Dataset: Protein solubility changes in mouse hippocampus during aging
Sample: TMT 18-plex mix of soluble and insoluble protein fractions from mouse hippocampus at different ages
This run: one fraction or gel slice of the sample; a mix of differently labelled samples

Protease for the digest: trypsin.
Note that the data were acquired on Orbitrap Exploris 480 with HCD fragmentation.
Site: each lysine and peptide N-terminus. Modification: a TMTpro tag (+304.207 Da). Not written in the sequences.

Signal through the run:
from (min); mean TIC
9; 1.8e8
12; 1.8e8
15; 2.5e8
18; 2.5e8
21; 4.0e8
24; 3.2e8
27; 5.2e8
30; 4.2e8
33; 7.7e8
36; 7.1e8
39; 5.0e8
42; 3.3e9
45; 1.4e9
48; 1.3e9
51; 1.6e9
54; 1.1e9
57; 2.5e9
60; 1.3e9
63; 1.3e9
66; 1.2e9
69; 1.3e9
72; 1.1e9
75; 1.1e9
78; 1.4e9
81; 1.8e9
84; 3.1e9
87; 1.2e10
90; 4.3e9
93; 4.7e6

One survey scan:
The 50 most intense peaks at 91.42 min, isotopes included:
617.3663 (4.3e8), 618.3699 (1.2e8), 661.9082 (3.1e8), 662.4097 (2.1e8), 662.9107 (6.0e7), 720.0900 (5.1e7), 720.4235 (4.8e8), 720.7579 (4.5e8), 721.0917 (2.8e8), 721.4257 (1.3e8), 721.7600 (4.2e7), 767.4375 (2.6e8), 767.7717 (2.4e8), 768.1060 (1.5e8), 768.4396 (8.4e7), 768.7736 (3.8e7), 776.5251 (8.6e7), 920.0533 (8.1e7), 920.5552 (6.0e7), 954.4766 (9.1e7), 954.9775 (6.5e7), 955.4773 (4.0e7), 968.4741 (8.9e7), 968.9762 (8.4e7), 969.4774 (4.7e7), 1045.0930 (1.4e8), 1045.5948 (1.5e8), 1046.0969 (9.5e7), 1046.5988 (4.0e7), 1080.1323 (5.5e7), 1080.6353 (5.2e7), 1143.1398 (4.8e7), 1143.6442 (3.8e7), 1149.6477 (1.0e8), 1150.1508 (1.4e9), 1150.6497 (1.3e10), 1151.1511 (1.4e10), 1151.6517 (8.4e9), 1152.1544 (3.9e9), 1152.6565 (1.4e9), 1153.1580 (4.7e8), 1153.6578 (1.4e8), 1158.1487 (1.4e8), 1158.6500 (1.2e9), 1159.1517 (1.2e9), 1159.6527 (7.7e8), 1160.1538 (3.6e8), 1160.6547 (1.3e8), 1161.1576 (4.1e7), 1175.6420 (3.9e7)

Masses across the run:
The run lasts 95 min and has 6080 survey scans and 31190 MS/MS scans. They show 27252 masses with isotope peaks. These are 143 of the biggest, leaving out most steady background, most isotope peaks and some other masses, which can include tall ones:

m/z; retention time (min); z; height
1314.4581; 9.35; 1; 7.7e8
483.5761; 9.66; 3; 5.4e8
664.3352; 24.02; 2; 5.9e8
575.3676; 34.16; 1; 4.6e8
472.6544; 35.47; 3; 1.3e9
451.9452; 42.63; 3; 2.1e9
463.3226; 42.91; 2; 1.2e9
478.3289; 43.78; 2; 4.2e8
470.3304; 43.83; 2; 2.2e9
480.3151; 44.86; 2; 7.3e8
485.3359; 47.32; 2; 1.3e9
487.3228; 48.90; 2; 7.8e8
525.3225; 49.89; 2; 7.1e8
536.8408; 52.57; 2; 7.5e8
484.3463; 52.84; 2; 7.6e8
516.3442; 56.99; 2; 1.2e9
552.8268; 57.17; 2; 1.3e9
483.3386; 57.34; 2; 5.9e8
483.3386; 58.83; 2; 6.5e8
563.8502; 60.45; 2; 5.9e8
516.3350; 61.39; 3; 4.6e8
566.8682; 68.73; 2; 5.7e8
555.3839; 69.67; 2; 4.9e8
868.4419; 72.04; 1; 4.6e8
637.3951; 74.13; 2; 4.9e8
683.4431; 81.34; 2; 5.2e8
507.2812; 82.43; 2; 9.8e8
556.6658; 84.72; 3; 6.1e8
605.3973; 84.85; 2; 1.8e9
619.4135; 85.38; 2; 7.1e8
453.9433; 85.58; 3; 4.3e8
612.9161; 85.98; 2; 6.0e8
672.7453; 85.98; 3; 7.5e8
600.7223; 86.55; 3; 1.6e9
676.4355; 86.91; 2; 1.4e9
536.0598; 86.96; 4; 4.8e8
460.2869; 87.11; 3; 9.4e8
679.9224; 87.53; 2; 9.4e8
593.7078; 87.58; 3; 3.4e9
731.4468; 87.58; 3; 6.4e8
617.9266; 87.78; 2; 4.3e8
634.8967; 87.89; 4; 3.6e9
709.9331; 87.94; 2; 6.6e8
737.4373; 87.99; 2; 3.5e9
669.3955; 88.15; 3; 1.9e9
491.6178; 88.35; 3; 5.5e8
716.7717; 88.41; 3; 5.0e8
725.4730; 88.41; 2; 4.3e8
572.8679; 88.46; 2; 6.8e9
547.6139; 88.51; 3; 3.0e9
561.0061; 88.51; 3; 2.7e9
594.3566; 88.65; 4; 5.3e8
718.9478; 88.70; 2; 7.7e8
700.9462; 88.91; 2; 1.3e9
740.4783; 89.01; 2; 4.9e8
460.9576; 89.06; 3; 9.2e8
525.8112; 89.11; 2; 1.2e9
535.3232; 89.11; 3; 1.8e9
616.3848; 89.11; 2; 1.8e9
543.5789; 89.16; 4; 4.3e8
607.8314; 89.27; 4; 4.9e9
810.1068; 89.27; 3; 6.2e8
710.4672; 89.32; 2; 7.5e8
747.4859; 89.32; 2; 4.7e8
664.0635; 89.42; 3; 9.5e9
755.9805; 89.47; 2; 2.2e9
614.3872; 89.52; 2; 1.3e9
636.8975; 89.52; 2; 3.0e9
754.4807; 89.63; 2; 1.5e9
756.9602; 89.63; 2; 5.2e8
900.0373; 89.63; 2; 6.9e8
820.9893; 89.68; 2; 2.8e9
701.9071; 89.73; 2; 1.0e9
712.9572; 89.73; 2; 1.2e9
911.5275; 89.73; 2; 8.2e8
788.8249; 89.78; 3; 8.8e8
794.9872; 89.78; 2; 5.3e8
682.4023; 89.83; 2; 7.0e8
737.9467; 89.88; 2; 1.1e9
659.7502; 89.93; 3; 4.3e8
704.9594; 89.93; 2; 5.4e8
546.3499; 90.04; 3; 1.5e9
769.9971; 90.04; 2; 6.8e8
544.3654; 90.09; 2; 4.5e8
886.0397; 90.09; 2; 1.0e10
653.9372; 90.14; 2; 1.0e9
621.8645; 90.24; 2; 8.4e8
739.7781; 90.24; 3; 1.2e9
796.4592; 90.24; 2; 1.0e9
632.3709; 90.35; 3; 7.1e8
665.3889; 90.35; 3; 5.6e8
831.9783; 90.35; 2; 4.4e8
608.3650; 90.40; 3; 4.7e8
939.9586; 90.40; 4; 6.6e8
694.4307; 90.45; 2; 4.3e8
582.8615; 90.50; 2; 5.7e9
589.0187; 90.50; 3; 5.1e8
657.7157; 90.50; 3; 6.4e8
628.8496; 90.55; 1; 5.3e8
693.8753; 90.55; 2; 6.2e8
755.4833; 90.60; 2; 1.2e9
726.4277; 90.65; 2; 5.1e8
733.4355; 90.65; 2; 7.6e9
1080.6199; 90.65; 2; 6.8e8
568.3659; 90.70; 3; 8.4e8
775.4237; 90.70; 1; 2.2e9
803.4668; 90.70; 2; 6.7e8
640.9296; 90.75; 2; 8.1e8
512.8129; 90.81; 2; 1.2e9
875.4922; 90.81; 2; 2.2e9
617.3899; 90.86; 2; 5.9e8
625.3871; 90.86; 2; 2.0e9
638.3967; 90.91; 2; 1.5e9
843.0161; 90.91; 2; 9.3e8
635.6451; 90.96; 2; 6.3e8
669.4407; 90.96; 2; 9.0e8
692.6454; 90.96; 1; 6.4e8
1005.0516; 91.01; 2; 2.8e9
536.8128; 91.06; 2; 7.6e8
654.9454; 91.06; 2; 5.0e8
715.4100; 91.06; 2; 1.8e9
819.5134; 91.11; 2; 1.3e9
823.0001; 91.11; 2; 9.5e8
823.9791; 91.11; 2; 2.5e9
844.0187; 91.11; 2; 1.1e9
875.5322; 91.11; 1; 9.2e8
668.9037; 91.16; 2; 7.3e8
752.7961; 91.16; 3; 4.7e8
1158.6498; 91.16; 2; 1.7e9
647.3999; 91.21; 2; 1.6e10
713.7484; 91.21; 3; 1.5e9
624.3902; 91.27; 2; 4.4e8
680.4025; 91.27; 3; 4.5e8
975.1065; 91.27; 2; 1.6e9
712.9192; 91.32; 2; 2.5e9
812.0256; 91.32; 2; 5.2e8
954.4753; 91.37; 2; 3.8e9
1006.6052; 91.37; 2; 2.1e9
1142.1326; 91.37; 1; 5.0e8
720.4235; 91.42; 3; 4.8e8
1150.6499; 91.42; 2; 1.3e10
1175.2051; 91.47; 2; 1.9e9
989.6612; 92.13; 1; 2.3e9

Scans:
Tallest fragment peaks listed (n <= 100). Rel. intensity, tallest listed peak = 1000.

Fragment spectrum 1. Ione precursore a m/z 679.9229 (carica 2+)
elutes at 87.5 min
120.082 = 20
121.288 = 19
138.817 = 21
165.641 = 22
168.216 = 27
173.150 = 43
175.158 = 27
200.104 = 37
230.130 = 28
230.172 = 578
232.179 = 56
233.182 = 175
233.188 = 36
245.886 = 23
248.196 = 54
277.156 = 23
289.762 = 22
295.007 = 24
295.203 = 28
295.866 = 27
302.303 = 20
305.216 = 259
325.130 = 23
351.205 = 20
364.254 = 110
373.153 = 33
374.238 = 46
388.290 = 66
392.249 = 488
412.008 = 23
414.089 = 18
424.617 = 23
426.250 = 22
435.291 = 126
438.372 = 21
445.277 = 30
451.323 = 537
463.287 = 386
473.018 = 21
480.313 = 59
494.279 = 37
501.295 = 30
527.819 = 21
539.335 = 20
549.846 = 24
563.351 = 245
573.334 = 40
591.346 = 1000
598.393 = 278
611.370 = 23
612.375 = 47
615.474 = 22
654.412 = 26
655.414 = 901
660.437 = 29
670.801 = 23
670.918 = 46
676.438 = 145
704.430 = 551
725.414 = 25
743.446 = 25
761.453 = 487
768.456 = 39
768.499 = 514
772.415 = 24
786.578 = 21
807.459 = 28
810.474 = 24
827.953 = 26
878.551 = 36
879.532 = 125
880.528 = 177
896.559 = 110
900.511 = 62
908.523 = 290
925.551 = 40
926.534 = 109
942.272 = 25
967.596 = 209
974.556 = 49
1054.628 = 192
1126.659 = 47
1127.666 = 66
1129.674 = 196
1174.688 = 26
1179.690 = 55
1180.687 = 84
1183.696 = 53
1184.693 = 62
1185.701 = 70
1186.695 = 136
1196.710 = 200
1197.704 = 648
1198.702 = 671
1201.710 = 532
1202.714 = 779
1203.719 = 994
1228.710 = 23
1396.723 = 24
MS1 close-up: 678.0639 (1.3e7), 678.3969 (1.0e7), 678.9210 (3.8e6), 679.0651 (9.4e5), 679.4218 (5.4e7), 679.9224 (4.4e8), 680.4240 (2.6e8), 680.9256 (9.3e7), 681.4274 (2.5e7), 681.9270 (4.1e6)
What each peak is:
- y(1), 451.323
- y(2), 598.393
- y(3), 655.414
- y(4), 768.499
- y(5), 896.559
- y(6), 967.596
- b(1), 392.249
- b(2), 463.287
- b(3), 591.346
- b(4), 704.430
- b(5), 761.453
- b(6), 908.523
- y(5)-NH3, 879.532
- b(2)-H2O, 445.277
- b(3)-H2O, 573.334
- b(5)-H2O, 743.446
- a(1), 364.254
- a(2), 435.291
- a(3), 563.351
- a(4), 676.438
- a(6), 880.528
- parent-H2O++, 670.918
- int. AQ, 200.104
- imm(F), 120.082
- intact tag, 305.216
Peptide candidates:
  SAQLGFK (prob. 99%)
Protein: Dihydrolipoyl dehydrogenase, mitochondrial (Dld, O08749)

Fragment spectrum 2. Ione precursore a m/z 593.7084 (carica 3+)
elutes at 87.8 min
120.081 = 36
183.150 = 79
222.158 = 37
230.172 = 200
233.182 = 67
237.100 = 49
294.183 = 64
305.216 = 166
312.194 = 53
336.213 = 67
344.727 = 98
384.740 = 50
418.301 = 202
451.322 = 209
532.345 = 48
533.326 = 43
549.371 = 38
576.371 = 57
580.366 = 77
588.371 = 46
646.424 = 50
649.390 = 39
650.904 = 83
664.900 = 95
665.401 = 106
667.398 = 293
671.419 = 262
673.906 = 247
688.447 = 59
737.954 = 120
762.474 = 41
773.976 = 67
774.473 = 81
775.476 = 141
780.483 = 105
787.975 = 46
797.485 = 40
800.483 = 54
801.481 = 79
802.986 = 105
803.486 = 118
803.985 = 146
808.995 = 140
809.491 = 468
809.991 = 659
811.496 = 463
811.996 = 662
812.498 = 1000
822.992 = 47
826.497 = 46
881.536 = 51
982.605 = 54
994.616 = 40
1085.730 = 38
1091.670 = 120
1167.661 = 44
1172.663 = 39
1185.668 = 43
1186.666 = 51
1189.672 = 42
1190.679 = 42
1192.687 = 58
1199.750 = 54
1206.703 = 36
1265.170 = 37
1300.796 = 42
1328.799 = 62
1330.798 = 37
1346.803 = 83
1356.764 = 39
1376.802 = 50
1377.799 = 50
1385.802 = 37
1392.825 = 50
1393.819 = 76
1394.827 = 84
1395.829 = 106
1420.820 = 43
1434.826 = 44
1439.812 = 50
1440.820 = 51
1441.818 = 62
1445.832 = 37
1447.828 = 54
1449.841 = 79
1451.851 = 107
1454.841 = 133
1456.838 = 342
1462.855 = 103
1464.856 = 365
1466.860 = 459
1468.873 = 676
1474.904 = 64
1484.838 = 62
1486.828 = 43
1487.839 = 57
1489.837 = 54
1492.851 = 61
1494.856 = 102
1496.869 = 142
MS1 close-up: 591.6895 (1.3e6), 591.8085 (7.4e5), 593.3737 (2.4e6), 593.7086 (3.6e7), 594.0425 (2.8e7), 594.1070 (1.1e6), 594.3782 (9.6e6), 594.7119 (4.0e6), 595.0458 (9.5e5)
What each peak is:
- y(1), 451.322
- y(2), 580.366
- y(3), 667.398
- y(4), 780.483
- y(5), 881.536
- y(6), 994.616
- y(7), 1091.670
- b(1), 418.301
- b(2), 532.345
- b(3), 688.447
- b(3)++, 344.727
- b(8), 1199.750
- b(9), 1328.799
- b(9)++, 664.900
- y(3)-H2O, 649.390
- y(4)-H2O, 762.474
- b(3)-NH3, 671.419
- b(3)-NH3++, 336.213
- b(4)-NH3++, 384.740
- b(6)-NH3, 982.605
- a(9), 1300.796
- intact tag, 305.216
- b(9)++ iso1, 665.401
Peptide candidates:
  LNRPLTLSEK (prob. 99%)
Protein: Aconitate hydratase, mitochondrial (Aco2, Q99KI0)

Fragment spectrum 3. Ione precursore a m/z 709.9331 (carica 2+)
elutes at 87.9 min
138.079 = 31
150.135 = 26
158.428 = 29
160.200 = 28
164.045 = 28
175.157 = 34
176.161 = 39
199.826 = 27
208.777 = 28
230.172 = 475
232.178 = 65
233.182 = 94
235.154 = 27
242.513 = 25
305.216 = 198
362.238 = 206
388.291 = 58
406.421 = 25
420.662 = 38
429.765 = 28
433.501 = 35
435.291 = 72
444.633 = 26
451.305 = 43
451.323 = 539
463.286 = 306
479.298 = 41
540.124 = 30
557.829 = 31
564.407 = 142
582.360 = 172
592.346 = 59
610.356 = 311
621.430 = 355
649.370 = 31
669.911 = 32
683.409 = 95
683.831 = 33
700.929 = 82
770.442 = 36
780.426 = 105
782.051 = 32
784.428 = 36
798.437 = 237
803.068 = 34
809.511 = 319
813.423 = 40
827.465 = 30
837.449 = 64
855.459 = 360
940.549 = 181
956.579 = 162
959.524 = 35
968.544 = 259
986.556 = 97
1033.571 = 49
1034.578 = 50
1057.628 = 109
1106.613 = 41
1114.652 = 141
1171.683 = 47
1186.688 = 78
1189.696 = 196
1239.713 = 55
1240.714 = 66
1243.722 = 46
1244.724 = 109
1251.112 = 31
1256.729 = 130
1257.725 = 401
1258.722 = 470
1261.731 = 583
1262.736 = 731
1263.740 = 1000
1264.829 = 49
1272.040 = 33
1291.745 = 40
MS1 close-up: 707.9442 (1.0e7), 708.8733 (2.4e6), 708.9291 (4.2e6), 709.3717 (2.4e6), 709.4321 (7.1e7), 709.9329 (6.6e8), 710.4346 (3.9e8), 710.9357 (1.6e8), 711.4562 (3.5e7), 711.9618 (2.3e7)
What each peak is:
- y(1), 451.323
- y(2), 564.407
- y(3), 621.430
- y(5), 809.511
- y(6), 956.579
- y(7), 1057.628
- b(1), 362.238
- b(2), 463.286
- b(3), 610.356
- b(5), 798.437
- b(6), 855.459
- b(7), 968.544
- b(3)-H2O, 592.346
- b(5)-H2O, 780.426
- b(6)-H2O, 837.449
- a(2), 435.291
- a(3), 582.360
- a(5), 770.442
- a(6), 827.465
- a(7), 940.549
- parent-H2O++, 700.929
- intact tag, 305.216
Peptide candidates:
  GTFTSGLK (prob. 99%)
Protein: Succinate--CoA ligase [ADP-forming] subunit beta, mitochondrial (Sucla2, Q9Z2I9)

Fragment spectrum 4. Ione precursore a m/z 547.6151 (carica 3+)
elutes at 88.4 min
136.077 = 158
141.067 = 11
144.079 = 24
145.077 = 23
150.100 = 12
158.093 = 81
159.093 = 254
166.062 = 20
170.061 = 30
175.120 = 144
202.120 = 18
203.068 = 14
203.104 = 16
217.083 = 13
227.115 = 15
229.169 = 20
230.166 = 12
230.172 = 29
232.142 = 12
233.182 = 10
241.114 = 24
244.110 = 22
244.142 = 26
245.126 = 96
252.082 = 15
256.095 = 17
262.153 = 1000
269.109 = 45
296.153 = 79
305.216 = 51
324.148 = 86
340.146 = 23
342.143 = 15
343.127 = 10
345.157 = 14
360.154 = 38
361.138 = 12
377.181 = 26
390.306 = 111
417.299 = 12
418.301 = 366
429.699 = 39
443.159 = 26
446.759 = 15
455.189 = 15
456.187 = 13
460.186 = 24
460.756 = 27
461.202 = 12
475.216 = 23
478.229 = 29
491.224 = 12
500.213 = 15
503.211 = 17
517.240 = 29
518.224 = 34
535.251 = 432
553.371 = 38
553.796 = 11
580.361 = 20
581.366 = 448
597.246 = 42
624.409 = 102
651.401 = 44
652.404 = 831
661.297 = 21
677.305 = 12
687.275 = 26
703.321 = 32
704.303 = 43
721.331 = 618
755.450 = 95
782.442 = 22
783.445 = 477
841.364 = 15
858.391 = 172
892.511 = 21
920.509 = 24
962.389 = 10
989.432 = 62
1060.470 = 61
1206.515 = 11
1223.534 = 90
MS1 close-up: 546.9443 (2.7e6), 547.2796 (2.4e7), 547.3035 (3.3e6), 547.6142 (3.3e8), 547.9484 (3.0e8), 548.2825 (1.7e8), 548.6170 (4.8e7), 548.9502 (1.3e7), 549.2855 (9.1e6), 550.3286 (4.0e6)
What each peak is:
- y(1), 175.120
- y(2), 262.153
- y(3), 377.181
- y(4), 478.229
- y(5), 535.251
- y(6), 721.331
- y(7), 858.391
- y(7)++, 429.699
- y(8), 989.432
- y(9), 1060.470
- y(10), 1223.534
- b(1), 418.301
- b(2), 581.366
- b(3), 652.404
- b(4), 783.445
- b(5), 920.509
- b(5)++, 460.756
- b(6)++, 553.796
- y(1)-NH3, 158.093
- y(2)-H2O, 244.142
- y(2)-NH3, 245.126
- y(3)-NH3, 360.154
- y(4)-NH3, 461.202
- y(5)-H2O, 517.240
- y(5)-NH3, 518.224
- y(6)-H2O, 703.321
- y(6)-NH3, 704.303
- y(7)-NH3, 841.364
- y(10)-NH3, 1206.515
- a(1), 390.306
- a(2), 553.371
- a(3), 624.409
- a(4), 755.450
- a(5), 892.511
- int. DS, 203.068
- int. TD, 217.083
- int. MH-CO, 241.114
- int. WG, 244.110
- int. MH, 269.109
- int. HW-CO, 296.153
- int. HW, 324.148
- int. AMH, 340.146
- int. WGT, 345.157
- int. GTDS, 361.138
- int. MHW, 455.189
- int. WGTD, 460.186
- int. YAMH, 503.211
- imm(Y), 136.077
- imm(W), 159.093
- intact tag, 305.216
Peptide candidates:
  IYAMHWGTDSR (prob. 99%)
Protein: Guanine nucleotide-binding protein G(I)/G(S)/G(T) subunit beta-2 (Gnb2, P62880) (or a close relative)

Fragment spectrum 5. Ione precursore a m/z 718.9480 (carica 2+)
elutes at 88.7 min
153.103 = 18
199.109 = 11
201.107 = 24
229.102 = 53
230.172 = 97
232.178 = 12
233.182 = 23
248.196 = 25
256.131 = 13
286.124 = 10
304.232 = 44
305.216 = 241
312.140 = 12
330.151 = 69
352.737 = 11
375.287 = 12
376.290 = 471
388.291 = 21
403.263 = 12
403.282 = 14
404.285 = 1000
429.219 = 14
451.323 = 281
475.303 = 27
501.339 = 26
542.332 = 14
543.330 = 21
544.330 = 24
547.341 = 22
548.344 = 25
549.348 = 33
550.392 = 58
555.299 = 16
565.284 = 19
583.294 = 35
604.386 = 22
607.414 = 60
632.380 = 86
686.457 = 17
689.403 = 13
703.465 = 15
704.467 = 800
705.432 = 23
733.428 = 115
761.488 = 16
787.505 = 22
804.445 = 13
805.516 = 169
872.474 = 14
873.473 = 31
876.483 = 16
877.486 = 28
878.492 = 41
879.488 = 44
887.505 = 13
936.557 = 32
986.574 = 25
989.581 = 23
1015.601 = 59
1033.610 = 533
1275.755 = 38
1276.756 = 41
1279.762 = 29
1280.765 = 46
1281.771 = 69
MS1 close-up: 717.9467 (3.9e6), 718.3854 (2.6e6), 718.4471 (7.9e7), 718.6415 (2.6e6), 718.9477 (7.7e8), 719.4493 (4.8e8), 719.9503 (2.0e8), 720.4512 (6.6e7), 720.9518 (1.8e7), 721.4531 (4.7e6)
What each peak is:
- y(1), 451.323
- y(2), 550.392
- y(3), 607.414
- y(4), 704.467
- y(4)++, 352.737
- y(5), 805.516
- y(5)++, 403.263
- y(6), 936.557
- y(7), 1033.610
- b(1), 404.285
- b(2), 501.339
- b(3), 632.380
- b(4), 733.428
- b(6), 887.505
- b(7), 986.574
- y(4)-H2O, 686.457
- y(5)-H2O, 787.505
- y(7)-H2O, 1015.601
- a(1), 376.290
- a(3), 604.386
- a(4), 705.432
- int. TP, 199.109
- int. PM-CO, 201.107
- int. PM, 229.102
- int. TPG, 256.131
- int. PMT-H2O, 312.140
- int. PMT, 330.151
- int. PMTPGV, 583.294
- intact tag, 305.216
Peptide candidates:
  VPMTPGVK (prob. 99%)
Protein: Sarcoplasmic/endoplasmic reticulum calcium ATPase 2 (Atp2a2, O55143)

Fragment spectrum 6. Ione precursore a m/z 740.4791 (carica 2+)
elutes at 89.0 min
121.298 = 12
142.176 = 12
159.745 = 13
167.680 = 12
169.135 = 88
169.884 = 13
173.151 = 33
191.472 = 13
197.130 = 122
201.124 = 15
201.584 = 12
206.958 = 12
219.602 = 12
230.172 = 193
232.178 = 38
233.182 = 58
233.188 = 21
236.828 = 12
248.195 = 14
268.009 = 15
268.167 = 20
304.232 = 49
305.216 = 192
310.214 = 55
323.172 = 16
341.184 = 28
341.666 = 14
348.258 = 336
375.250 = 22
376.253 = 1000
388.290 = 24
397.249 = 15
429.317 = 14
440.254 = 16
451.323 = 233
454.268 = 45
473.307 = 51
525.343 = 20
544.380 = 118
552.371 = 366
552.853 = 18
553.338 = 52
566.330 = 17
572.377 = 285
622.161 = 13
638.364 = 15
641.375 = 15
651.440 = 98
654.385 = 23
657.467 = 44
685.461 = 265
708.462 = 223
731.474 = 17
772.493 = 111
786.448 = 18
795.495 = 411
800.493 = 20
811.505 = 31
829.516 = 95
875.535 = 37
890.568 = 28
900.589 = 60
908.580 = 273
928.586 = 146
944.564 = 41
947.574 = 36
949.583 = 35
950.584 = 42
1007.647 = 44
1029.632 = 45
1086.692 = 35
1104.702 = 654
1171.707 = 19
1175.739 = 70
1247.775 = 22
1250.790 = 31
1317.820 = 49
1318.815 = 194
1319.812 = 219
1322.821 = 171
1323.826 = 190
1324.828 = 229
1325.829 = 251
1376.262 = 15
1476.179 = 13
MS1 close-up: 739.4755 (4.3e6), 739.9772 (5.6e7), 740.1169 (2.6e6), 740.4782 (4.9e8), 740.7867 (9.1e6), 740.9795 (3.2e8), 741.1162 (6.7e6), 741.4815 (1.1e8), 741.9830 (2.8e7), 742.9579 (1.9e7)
What each peak is:
- y(1), 451.323
- y(2), 552.371
- y(3), 651.440
- y(4), 708.462
- y(5), 795.495
- y(6), 908.580
- y(7), 1007.647
- y(8), 1104.702
- y(8)++, 552.853
- b(1), 376.253
- b(2), 473.307
- b(3), 572.377
- b(4), 685.461
- b(5), 772.493
- b(6), 829.516
- b(7), 928.586
- b(8), 1029.632
- y(6)-H2O, 890.568
- y(8)-H2O, 1086.692
- b(6)-H2O, 811.505
- a(1), 348.258
- a(3), 544.380
- a(4), 657.467
- a(7), 900.589
- parent-H2O++, 731.474
- int. PV-CO, 169.135
- int. PV, 197.130
- int. IS, 201.124
- int. PVI, 310.214
- int. PVIS, 397.249
- int. PVISG, 454.268
- int. PVISGV, 553.338
- intact tag, 305.216
Peptide candidates:
  APVISGVTK (prob. 99%)
Protein: Tubulin polymerization-promoting protein (Tppp, Q7TQD2)

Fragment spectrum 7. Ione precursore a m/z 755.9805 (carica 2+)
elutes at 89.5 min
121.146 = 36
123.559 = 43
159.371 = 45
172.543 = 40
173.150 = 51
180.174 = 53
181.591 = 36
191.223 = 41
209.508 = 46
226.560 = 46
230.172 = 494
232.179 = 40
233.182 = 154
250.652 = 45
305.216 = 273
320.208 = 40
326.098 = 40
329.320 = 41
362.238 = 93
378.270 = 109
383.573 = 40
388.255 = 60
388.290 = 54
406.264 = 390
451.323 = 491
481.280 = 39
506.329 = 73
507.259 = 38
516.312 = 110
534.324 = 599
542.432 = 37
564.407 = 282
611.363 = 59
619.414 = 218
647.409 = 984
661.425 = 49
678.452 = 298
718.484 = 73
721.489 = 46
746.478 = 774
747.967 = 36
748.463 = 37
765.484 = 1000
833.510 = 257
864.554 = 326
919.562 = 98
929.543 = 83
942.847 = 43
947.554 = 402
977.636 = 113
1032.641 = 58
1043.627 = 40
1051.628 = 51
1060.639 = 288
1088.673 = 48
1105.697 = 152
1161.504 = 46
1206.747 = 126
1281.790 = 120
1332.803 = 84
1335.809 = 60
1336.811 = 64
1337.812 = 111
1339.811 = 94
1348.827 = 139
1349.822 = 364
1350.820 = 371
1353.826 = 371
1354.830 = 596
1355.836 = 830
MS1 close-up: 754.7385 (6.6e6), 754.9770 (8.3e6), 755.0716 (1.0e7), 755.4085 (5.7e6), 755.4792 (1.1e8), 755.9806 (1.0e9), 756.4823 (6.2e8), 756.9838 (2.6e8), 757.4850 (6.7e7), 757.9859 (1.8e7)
What each peak is:
- y(1), 451.323
- y(2), 564.407
- y(3), 678.452
- y(4), 765.484
- y(5), 864.554
- y(6), 977.636
- y(7), 1105.697
- b(1), 406.264
- b(2), 534.324
- b(3), 647.409
- b(4), 746.478
- b(5), 833.510
- b(6), 947.554
- b(7), 1060.639
- y(3)-NH3, 661.425
- y(4)-NH3, 748.463
- y(7)-NH3, 1088.673
- b(2)-H2O, 516.312
- b(6)-H2O, 929.543
- a(1), 378.270
- a(2), 506.329
- a(3), 619.414
- a(4), 718.484
- a(6), 919.562
- a(7), 1032.641
- intact tag, 305.216
Peptide candidates:
  TQLVSNLK (prob. 99%)
Protein: Aspartate aminotransferase, mitochondrial (Got2, P05202)

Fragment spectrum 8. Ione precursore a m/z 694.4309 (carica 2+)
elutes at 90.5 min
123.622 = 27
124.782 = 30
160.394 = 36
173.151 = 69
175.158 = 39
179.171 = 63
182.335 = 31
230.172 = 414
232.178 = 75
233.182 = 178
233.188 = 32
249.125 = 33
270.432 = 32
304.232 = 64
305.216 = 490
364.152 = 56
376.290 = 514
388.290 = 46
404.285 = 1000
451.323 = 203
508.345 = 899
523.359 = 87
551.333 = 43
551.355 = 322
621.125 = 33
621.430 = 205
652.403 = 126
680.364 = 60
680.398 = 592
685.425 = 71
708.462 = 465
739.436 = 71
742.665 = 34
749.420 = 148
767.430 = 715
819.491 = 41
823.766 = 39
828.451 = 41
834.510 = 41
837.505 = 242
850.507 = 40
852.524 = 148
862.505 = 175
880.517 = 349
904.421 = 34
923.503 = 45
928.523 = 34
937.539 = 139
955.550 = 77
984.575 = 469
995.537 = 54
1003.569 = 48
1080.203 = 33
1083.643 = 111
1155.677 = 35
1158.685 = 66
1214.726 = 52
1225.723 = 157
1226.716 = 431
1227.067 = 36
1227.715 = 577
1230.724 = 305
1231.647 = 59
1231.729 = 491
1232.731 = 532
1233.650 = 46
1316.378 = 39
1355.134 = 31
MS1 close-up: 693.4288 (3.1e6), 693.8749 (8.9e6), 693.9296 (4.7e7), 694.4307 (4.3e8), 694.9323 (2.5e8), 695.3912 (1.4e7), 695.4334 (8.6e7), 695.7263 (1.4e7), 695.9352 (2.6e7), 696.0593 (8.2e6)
What each peak is:
- y(1), 451.323
- y(2), 508.345
- y(3), 621.430
- y(4), 708.462
- y(5), 837.505
- y(6), 984.575
- b(1), 404.285
- b(2), 551.355
- b(3), 680.398
- b(4), 767.430
- b(5), 880.517
- b(6), 937.539
- y(5)-H2O, 819.491
- b(4)-H2O, 749.420
- b(5)-H2O, 862.505
- a(1), 376.290
- a(2), 523.359
- a(3), 652.403
- a(4), 739.436
- a(5), 852.524
- parent-H2O++, 685.425
- int. FES, 364.152
- intact tag, 305.216
Peptide candidates:
  VFESIGK (prob. 99%)
Protein: Prohibitin 1 (Phb1, P67778)

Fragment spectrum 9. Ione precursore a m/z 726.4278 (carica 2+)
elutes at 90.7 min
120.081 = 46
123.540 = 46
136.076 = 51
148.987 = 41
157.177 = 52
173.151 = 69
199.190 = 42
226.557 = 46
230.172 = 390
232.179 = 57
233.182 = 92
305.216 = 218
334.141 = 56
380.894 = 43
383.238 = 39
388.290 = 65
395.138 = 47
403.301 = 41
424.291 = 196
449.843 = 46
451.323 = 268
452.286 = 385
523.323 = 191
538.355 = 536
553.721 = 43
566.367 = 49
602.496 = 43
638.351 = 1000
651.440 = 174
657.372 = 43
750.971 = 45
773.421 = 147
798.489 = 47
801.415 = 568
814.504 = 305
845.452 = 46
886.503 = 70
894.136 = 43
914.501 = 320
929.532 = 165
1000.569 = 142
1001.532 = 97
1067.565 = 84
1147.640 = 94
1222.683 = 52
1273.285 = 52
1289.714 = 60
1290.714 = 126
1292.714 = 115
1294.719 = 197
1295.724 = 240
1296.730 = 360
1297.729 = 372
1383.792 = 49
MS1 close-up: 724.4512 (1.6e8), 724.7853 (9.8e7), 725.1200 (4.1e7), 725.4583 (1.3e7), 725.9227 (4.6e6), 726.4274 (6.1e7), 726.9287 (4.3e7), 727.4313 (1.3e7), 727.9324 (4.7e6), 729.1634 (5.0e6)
What each peak is:
- y(1), 451.323
- y(2), 538.355
- y(3), 651.440
- y(4), 814.504
- y(5), 929.532
- y(6), 1000.569
- b(1), 452.286
- b(2), 523.323
- b(3), 638.351
- b(4), 801.415
- b(5), 914.501
- b(6), 1001.532
- a(1), 424.291
- a(4), 773.421
- a(5), 886.503
- imm(F), 120.081
- imm(Y), 136.076
- intact tag, 305.216
Peptide candidates:
  FADYISK (prob. 99%)
Protein: PRA1 family protein 3 (Arl6ip5, Q8R5J9)

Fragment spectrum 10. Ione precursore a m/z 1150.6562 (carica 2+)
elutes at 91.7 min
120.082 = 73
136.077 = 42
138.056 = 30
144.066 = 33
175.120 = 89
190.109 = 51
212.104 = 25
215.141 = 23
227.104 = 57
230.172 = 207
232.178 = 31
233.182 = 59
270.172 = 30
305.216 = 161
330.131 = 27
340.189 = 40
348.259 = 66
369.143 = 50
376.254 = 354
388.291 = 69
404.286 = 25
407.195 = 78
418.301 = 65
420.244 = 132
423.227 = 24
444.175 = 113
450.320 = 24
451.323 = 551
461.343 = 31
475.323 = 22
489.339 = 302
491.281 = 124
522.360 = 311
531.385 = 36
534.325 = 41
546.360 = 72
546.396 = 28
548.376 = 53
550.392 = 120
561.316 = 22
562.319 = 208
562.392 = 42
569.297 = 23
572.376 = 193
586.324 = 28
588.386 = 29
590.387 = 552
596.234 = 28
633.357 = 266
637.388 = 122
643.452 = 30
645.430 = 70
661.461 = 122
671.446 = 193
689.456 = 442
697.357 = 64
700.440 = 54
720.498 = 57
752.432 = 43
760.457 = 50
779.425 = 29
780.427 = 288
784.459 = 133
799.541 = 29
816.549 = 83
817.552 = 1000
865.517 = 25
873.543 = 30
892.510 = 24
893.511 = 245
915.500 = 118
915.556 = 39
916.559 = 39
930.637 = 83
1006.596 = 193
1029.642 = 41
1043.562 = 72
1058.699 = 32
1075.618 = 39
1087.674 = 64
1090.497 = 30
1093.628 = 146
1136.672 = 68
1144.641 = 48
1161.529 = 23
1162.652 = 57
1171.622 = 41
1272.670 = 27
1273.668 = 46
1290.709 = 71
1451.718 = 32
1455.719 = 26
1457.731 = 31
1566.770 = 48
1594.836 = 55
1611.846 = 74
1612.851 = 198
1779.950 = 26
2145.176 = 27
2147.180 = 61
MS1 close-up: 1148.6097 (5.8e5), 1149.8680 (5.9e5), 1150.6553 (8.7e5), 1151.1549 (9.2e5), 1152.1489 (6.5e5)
What each peak is:
- y(1), 451.323
- y(2), 522.360
- y(3), 637.388
- y(4), 784.459
- y(5), 915.500
- y(6), 1043.562
- y(7), 1171.622
- y(8), 1272.670
- y(11), 1611.846
- b(1), 376.254
- b(2), 489.339
- b(3), 590.387
- b(4), 689.456
- b(6), 915.556
- b(3)-H2O, 572.376
- b(4)-H2O, 671.446
- a(1), 348.259
- a(2), 461.343
- a(3), 562.392
- a(4), 661.461
- int. PEL, 340.189
- int. PELTQ, 569.297
- int. PELTQQ, 697.357
- imm(F), 120.082
- intact tag, 305.216
- b(6) iso1, 916.559
Peptide candidates:
  ALTVPELTQQMFDAK (prob. 99%)
Protein: Tubulin beta-3 chain (Tubb3, Q9ERD7) (or a close relative)

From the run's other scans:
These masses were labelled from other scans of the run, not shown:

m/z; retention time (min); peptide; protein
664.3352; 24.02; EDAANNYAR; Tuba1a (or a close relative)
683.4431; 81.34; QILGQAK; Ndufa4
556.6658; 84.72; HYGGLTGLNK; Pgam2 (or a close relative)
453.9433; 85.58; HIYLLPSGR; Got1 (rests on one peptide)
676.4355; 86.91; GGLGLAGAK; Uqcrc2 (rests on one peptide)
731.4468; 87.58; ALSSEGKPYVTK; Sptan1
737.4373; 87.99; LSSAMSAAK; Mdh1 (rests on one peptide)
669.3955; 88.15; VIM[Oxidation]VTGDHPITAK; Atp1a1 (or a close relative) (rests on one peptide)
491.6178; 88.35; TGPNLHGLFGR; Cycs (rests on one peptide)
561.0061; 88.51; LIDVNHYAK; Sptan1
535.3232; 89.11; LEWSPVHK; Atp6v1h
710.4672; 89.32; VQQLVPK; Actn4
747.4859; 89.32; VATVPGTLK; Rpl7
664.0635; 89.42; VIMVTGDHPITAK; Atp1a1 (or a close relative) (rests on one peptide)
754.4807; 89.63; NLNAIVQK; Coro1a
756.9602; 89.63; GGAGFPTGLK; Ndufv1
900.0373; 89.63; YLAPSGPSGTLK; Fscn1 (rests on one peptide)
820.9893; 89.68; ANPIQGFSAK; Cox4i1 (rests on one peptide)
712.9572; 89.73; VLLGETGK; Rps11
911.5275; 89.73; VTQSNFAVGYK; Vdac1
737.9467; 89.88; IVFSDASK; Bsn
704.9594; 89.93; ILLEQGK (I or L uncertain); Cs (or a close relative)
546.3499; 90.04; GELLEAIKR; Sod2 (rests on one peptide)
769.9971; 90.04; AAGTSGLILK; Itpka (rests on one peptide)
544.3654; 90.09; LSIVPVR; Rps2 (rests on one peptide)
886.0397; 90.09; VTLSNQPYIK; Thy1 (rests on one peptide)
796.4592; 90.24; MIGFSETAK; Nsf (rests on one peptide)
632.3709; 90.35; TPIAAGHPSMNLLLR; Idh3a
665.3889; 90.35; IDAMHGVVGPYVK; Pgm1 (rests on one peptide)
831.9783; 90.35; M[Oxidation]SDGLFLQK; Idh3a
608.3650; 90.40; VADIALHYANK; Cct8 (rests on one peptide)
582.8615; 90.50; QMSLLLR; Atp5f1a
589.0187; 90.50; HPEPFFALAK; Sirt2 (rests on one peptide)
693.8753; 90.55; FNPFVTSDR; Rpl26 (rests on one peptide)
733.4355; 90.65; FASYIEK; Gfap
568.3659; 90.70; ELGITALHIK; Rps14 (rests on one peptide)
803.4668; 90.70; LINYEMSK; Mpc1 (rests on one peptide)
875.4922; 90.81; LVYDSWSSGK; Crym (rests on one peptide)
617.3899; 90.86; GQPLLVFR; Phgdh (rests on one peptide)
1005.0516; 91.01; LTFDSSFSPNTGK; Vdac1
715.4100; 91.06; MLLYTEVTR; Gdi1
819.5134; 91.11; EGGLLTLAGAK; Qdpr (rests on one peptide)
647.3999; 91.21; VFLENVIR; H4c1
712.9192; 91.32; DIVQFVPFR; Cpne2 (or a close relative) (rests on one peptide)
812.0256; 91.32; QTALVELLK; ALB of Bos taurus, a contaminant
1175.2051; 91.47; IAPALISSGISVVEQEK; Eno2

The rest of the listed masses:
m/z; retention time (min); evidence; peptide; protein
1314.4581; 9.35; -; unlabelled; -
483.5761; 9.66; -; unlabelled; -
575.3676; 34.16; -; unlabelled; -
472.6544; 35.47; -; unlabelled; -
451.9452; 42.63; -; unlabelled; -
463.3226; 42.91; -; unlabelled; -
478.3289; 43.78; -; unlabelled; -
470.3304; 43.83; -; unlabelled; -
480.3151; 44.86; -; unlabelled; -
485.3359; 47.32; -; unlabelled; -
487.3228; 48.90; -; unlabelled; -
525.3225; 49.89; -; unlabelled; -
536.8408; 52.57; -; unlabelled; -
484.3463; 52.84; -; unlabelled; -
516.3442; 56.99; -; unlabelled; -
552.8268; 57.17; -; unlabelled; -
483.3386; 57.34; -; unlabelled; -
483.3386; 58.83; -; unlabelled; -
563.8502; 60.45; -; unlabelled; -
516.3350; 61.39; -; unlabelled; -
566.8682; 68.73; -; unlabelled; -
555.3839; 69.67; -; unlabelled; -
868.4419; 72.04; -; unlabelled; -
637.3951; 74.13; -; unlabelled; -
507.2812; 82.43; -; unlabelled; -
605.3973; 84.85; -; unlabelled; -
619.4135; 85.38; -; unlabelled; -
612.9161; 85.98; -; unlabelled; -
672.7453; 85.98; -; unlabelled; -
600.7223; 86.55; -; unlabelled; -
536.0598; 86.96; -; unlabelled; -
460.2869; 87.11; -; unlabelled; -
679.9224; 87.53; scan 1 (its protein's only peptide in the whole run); SAQLGFK; Dld (rests on one peptide)
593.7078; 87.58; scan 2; LNRPLTLSEK; Aco2
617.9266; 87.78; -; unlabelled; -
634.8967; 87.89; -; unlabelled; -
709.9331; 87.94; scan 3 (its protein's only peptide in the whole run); GTFTSGLK; Sucla2 (rests on one peptide)
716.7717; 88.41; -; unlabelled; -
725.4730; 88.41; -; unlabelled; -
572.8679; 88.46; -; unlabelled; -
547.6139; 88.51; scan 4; IYAMHWGTDSR; Gnb2 (or a close relative)
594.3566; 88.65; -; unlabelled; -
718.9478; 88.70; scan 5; VPMTPGVK; Atp2a2
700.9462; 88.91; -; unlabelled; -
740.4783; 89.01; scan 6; APVISGVTK; Tppp
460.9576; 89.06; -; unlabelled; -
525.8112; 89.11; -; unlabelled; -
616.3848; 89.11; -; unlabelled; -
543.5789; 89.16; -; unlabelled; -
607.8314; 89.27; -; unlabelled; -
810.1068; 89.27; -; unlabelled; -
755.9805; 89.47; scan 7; TQLVSNLK; Got2
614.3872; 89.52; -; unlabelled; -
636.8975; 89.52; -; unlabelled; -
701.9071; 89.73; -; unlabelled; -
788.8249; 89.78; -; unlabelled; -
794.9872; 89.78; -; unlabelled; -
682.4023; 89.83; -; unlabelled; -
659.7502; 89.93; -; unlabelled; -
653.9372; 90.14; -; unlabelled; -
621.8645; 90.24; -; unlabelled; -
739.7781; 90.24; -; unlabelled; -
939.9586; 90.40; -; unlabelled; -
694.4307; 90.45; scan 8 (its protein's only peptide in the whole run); VFESIGK; Phb1 (rests on one peptide)
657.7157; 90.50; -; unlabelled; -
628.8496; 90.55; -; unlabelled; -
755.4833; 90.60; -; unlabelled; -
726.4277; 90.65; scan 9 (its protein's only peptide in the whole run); FADYISK; Arl6ip5 (rests on one peptide)
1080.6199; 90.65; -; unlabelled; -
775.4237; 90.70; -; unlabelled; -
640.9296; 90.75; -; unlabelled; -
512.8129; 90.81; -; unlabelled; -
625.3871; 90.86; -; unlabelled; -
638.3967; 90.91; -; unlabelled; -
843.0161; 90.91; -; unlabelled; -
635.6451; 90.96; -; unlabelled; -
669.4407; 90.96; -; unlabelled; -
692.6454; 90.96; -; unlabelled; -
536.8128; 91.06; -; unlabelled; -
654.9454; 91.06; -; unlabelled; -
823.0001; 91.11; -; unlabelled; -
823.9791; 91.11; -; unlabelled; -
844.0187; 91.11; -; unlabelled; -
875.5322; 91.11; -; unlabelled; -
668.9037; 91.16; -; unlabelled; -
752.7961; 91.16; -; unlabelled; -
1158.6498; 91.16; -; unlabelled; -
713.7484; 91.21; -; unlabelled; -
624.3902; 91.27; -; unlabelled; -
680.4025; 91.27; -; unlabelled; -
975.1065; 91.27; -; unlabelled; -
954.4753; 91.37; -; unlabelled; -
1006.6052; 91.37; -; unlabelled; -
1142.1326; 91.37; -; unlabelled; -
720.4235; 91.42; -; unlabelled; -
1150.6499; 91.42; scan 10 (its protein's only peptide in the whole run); ALTVPELTQQMFDAK; Tubb3 (or a close relative) (rests on one peptide)
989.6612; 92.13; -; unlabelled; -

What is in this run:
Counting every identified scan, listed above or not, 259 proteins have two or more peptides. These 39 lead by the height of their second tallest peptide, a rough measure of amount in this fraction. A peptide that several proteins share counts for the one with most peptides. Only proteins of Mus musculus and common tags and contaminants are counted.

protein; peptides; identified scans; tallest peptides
Guanine nucleotide-binding protein G(I)/G(S)/G(T) subunit beta-2 (Gnb2, P62880) (or a close relative); 3; 31; 6.2e9 3.0e9 3.7e6
Non-selective voltage-gated ion channel VDAC1 (Vdac1, Q60932); 2; 2; 2.8e9 8.2e8
Spectrin alpha chain, non-erythrocytic 1 (Sptan1, P16546); 4; 5; 2.7e9 6.4e8 1.2e8
Isocitrate dehydrogenase [NAD] subunit alpha, mitochondrial (Idh3a, Q9D6R2); 3; 6; 7.1e8 4.4e8 8.1e5
Rab GDP dissociation inhibitor alpha (Gdi1, P50396); 3; 5; 1.8e9 3.5e8 1.4e6
Citrate synthase, mitochondrial (Cs, Q9CZU6); 2; 2; 5.4e8 2.6e8
Phosphoglycerate mutase 2 (Pgam2, O70250) (or a close relative); 3; 31; 6.1e8 2.5e8 2.1e7
Tubulin beta-2A chain (Tubb2a, Q7TMM9) (or a close relative); 3; 4; 4.2e8 2.4e8 3.2e7
Coronin-1A (Coro1a, O89053); 3; 21; 1.5e9 2.2e8 9.1e7
Microtubule-associated protein 1A (Map1a, Q9QYR6); 6; 12; 2.7e8 1.9e8 6.1e7
Small ribosomal subunit protein uS17 (Rps11, P62281); 2; 2; 1.2e9 1.5e8
NADH dehydrogenase [ubiquinone] iron-sulfur protein 2, mitochondrial (Ndufs2, Q91WD5); 3; 3; 1.1e9 1.4e8 6.5e6
Serine/threonine-protein phosphatase 2A catalytic subunit alpha isoform (Ppp2ca, P63330) (or a close relative); 2; 5; 1.8e8 1.3e8
AP-2 complex subunit beta (Ap2b1, Q9DBG3); 2; 2; 1.2e8 9.7e7
Large ribosomal subunit protein uL30 (Rpl7, P14148); 2; 2; 4.7e8 8.6e7
Vacuolar protein sorting-associated protein 35 (Vps35, Q9EQH3); 2; 8; 1.7e8 8.0e7
Striatin-interacting protein 1 (Strip1, Q8C079); 2; 4; 8.3e7 6.5e7
Glial fibrillary acidic protein (Gfap, P03995); 2; 2; 7.6e9 6.3e7
Nck-associated protein 1 (Nckap1, P28660); 2; 7; 7.9e7 6.2e7
Heat shock protein HSP 90-alpha (Hsp90aa1, P07901); 5; 6; 8.4e7 5.6e7 2.9e7
Serine/threonine-protein kinase DCLK1 (Dclk1, Q9JLM8); 3; 3; 7.6e7 5.3e7 5.3e6
Eukaryotic translation initiation factor 3 subunit A (Eif3a, P23116); 4; 4; 1.4e8 4.9e7 9.8e5
MICOS complex subunit Mic60 (Immt, Q8CAQ8); 3; 17; 1.0e8 4.8e7 4.4e5
Paralemmin-1 (Palm, Q9Z0P4); 2; 4; 1.7e8 4.7e7
V-type proton ATPase subunit H (Atp6v1h, Q8BVE3); 2; 2; 1.8e9 4.7e7
Clathrin heavy chain 1 (Cltc, Q68FD5); 2; 2; 2.1e8 4.7e7
Cytochrome c oxidase subunit NDUFA4 (Ndufa4, Q62425); 3; 9; 5.2e8 4.5e7 2.9e6
V-type proton ATPase 116 kDa subunit a 1 (Atp6v0a1, Q9Z1G4); 3; 10; 4.7e7 4.3e7 2.0e6
L-lactate dehydrogenase B chain (Ldhb, P16125); 2; 3; 5.8e8 4.2e7
Actin-related protein 2 (Actr2, P61161); 2; 3; 4.7e7 3.8e7
Band 4.1-like protein 2 (Epb41l2, O70318); 4; 10; 2.2e8 3.4e7 2.1e7
Mitochondrial Rho GTPase 1 (Rhot1, Q8BG51); 2; 2; 2.1e8 3.4e7
Isoform 2 of 1-phosphatidylinositol 4,5-bisphosphate phosphodiesterase eta-2 (Plch2, A2AP18-2) (or a close relative); 3; 3; 3.5e7 3.2e7 1.2e6
Kinesin-like protein KIF1A (Kif1a, P33173); 3; 6; 7.8e7 2.9e7 1.1e7
Alpha-enolase (Eno1, P17182); 2; 5; 1.9e8 2.9e7
BAR/IMD domain-containing adapter protein 2 (Baiap2, Q8BKX1); 2; 3; 2.9e8 2.9e7
26S proteasome non-ATPase regulatory subunit 6 (Psmd6, Q99JI4); 2; 2; 8.9e7 2.9e7
Albumin (ALB, P02769, Bos taurus), a common contaminant; 2; 2; 5.2e8 2.9e7
Unconventional myosin-Va (Myo5a, Q99104); 3; 3; 7.5e7 2.8e7 3.2e6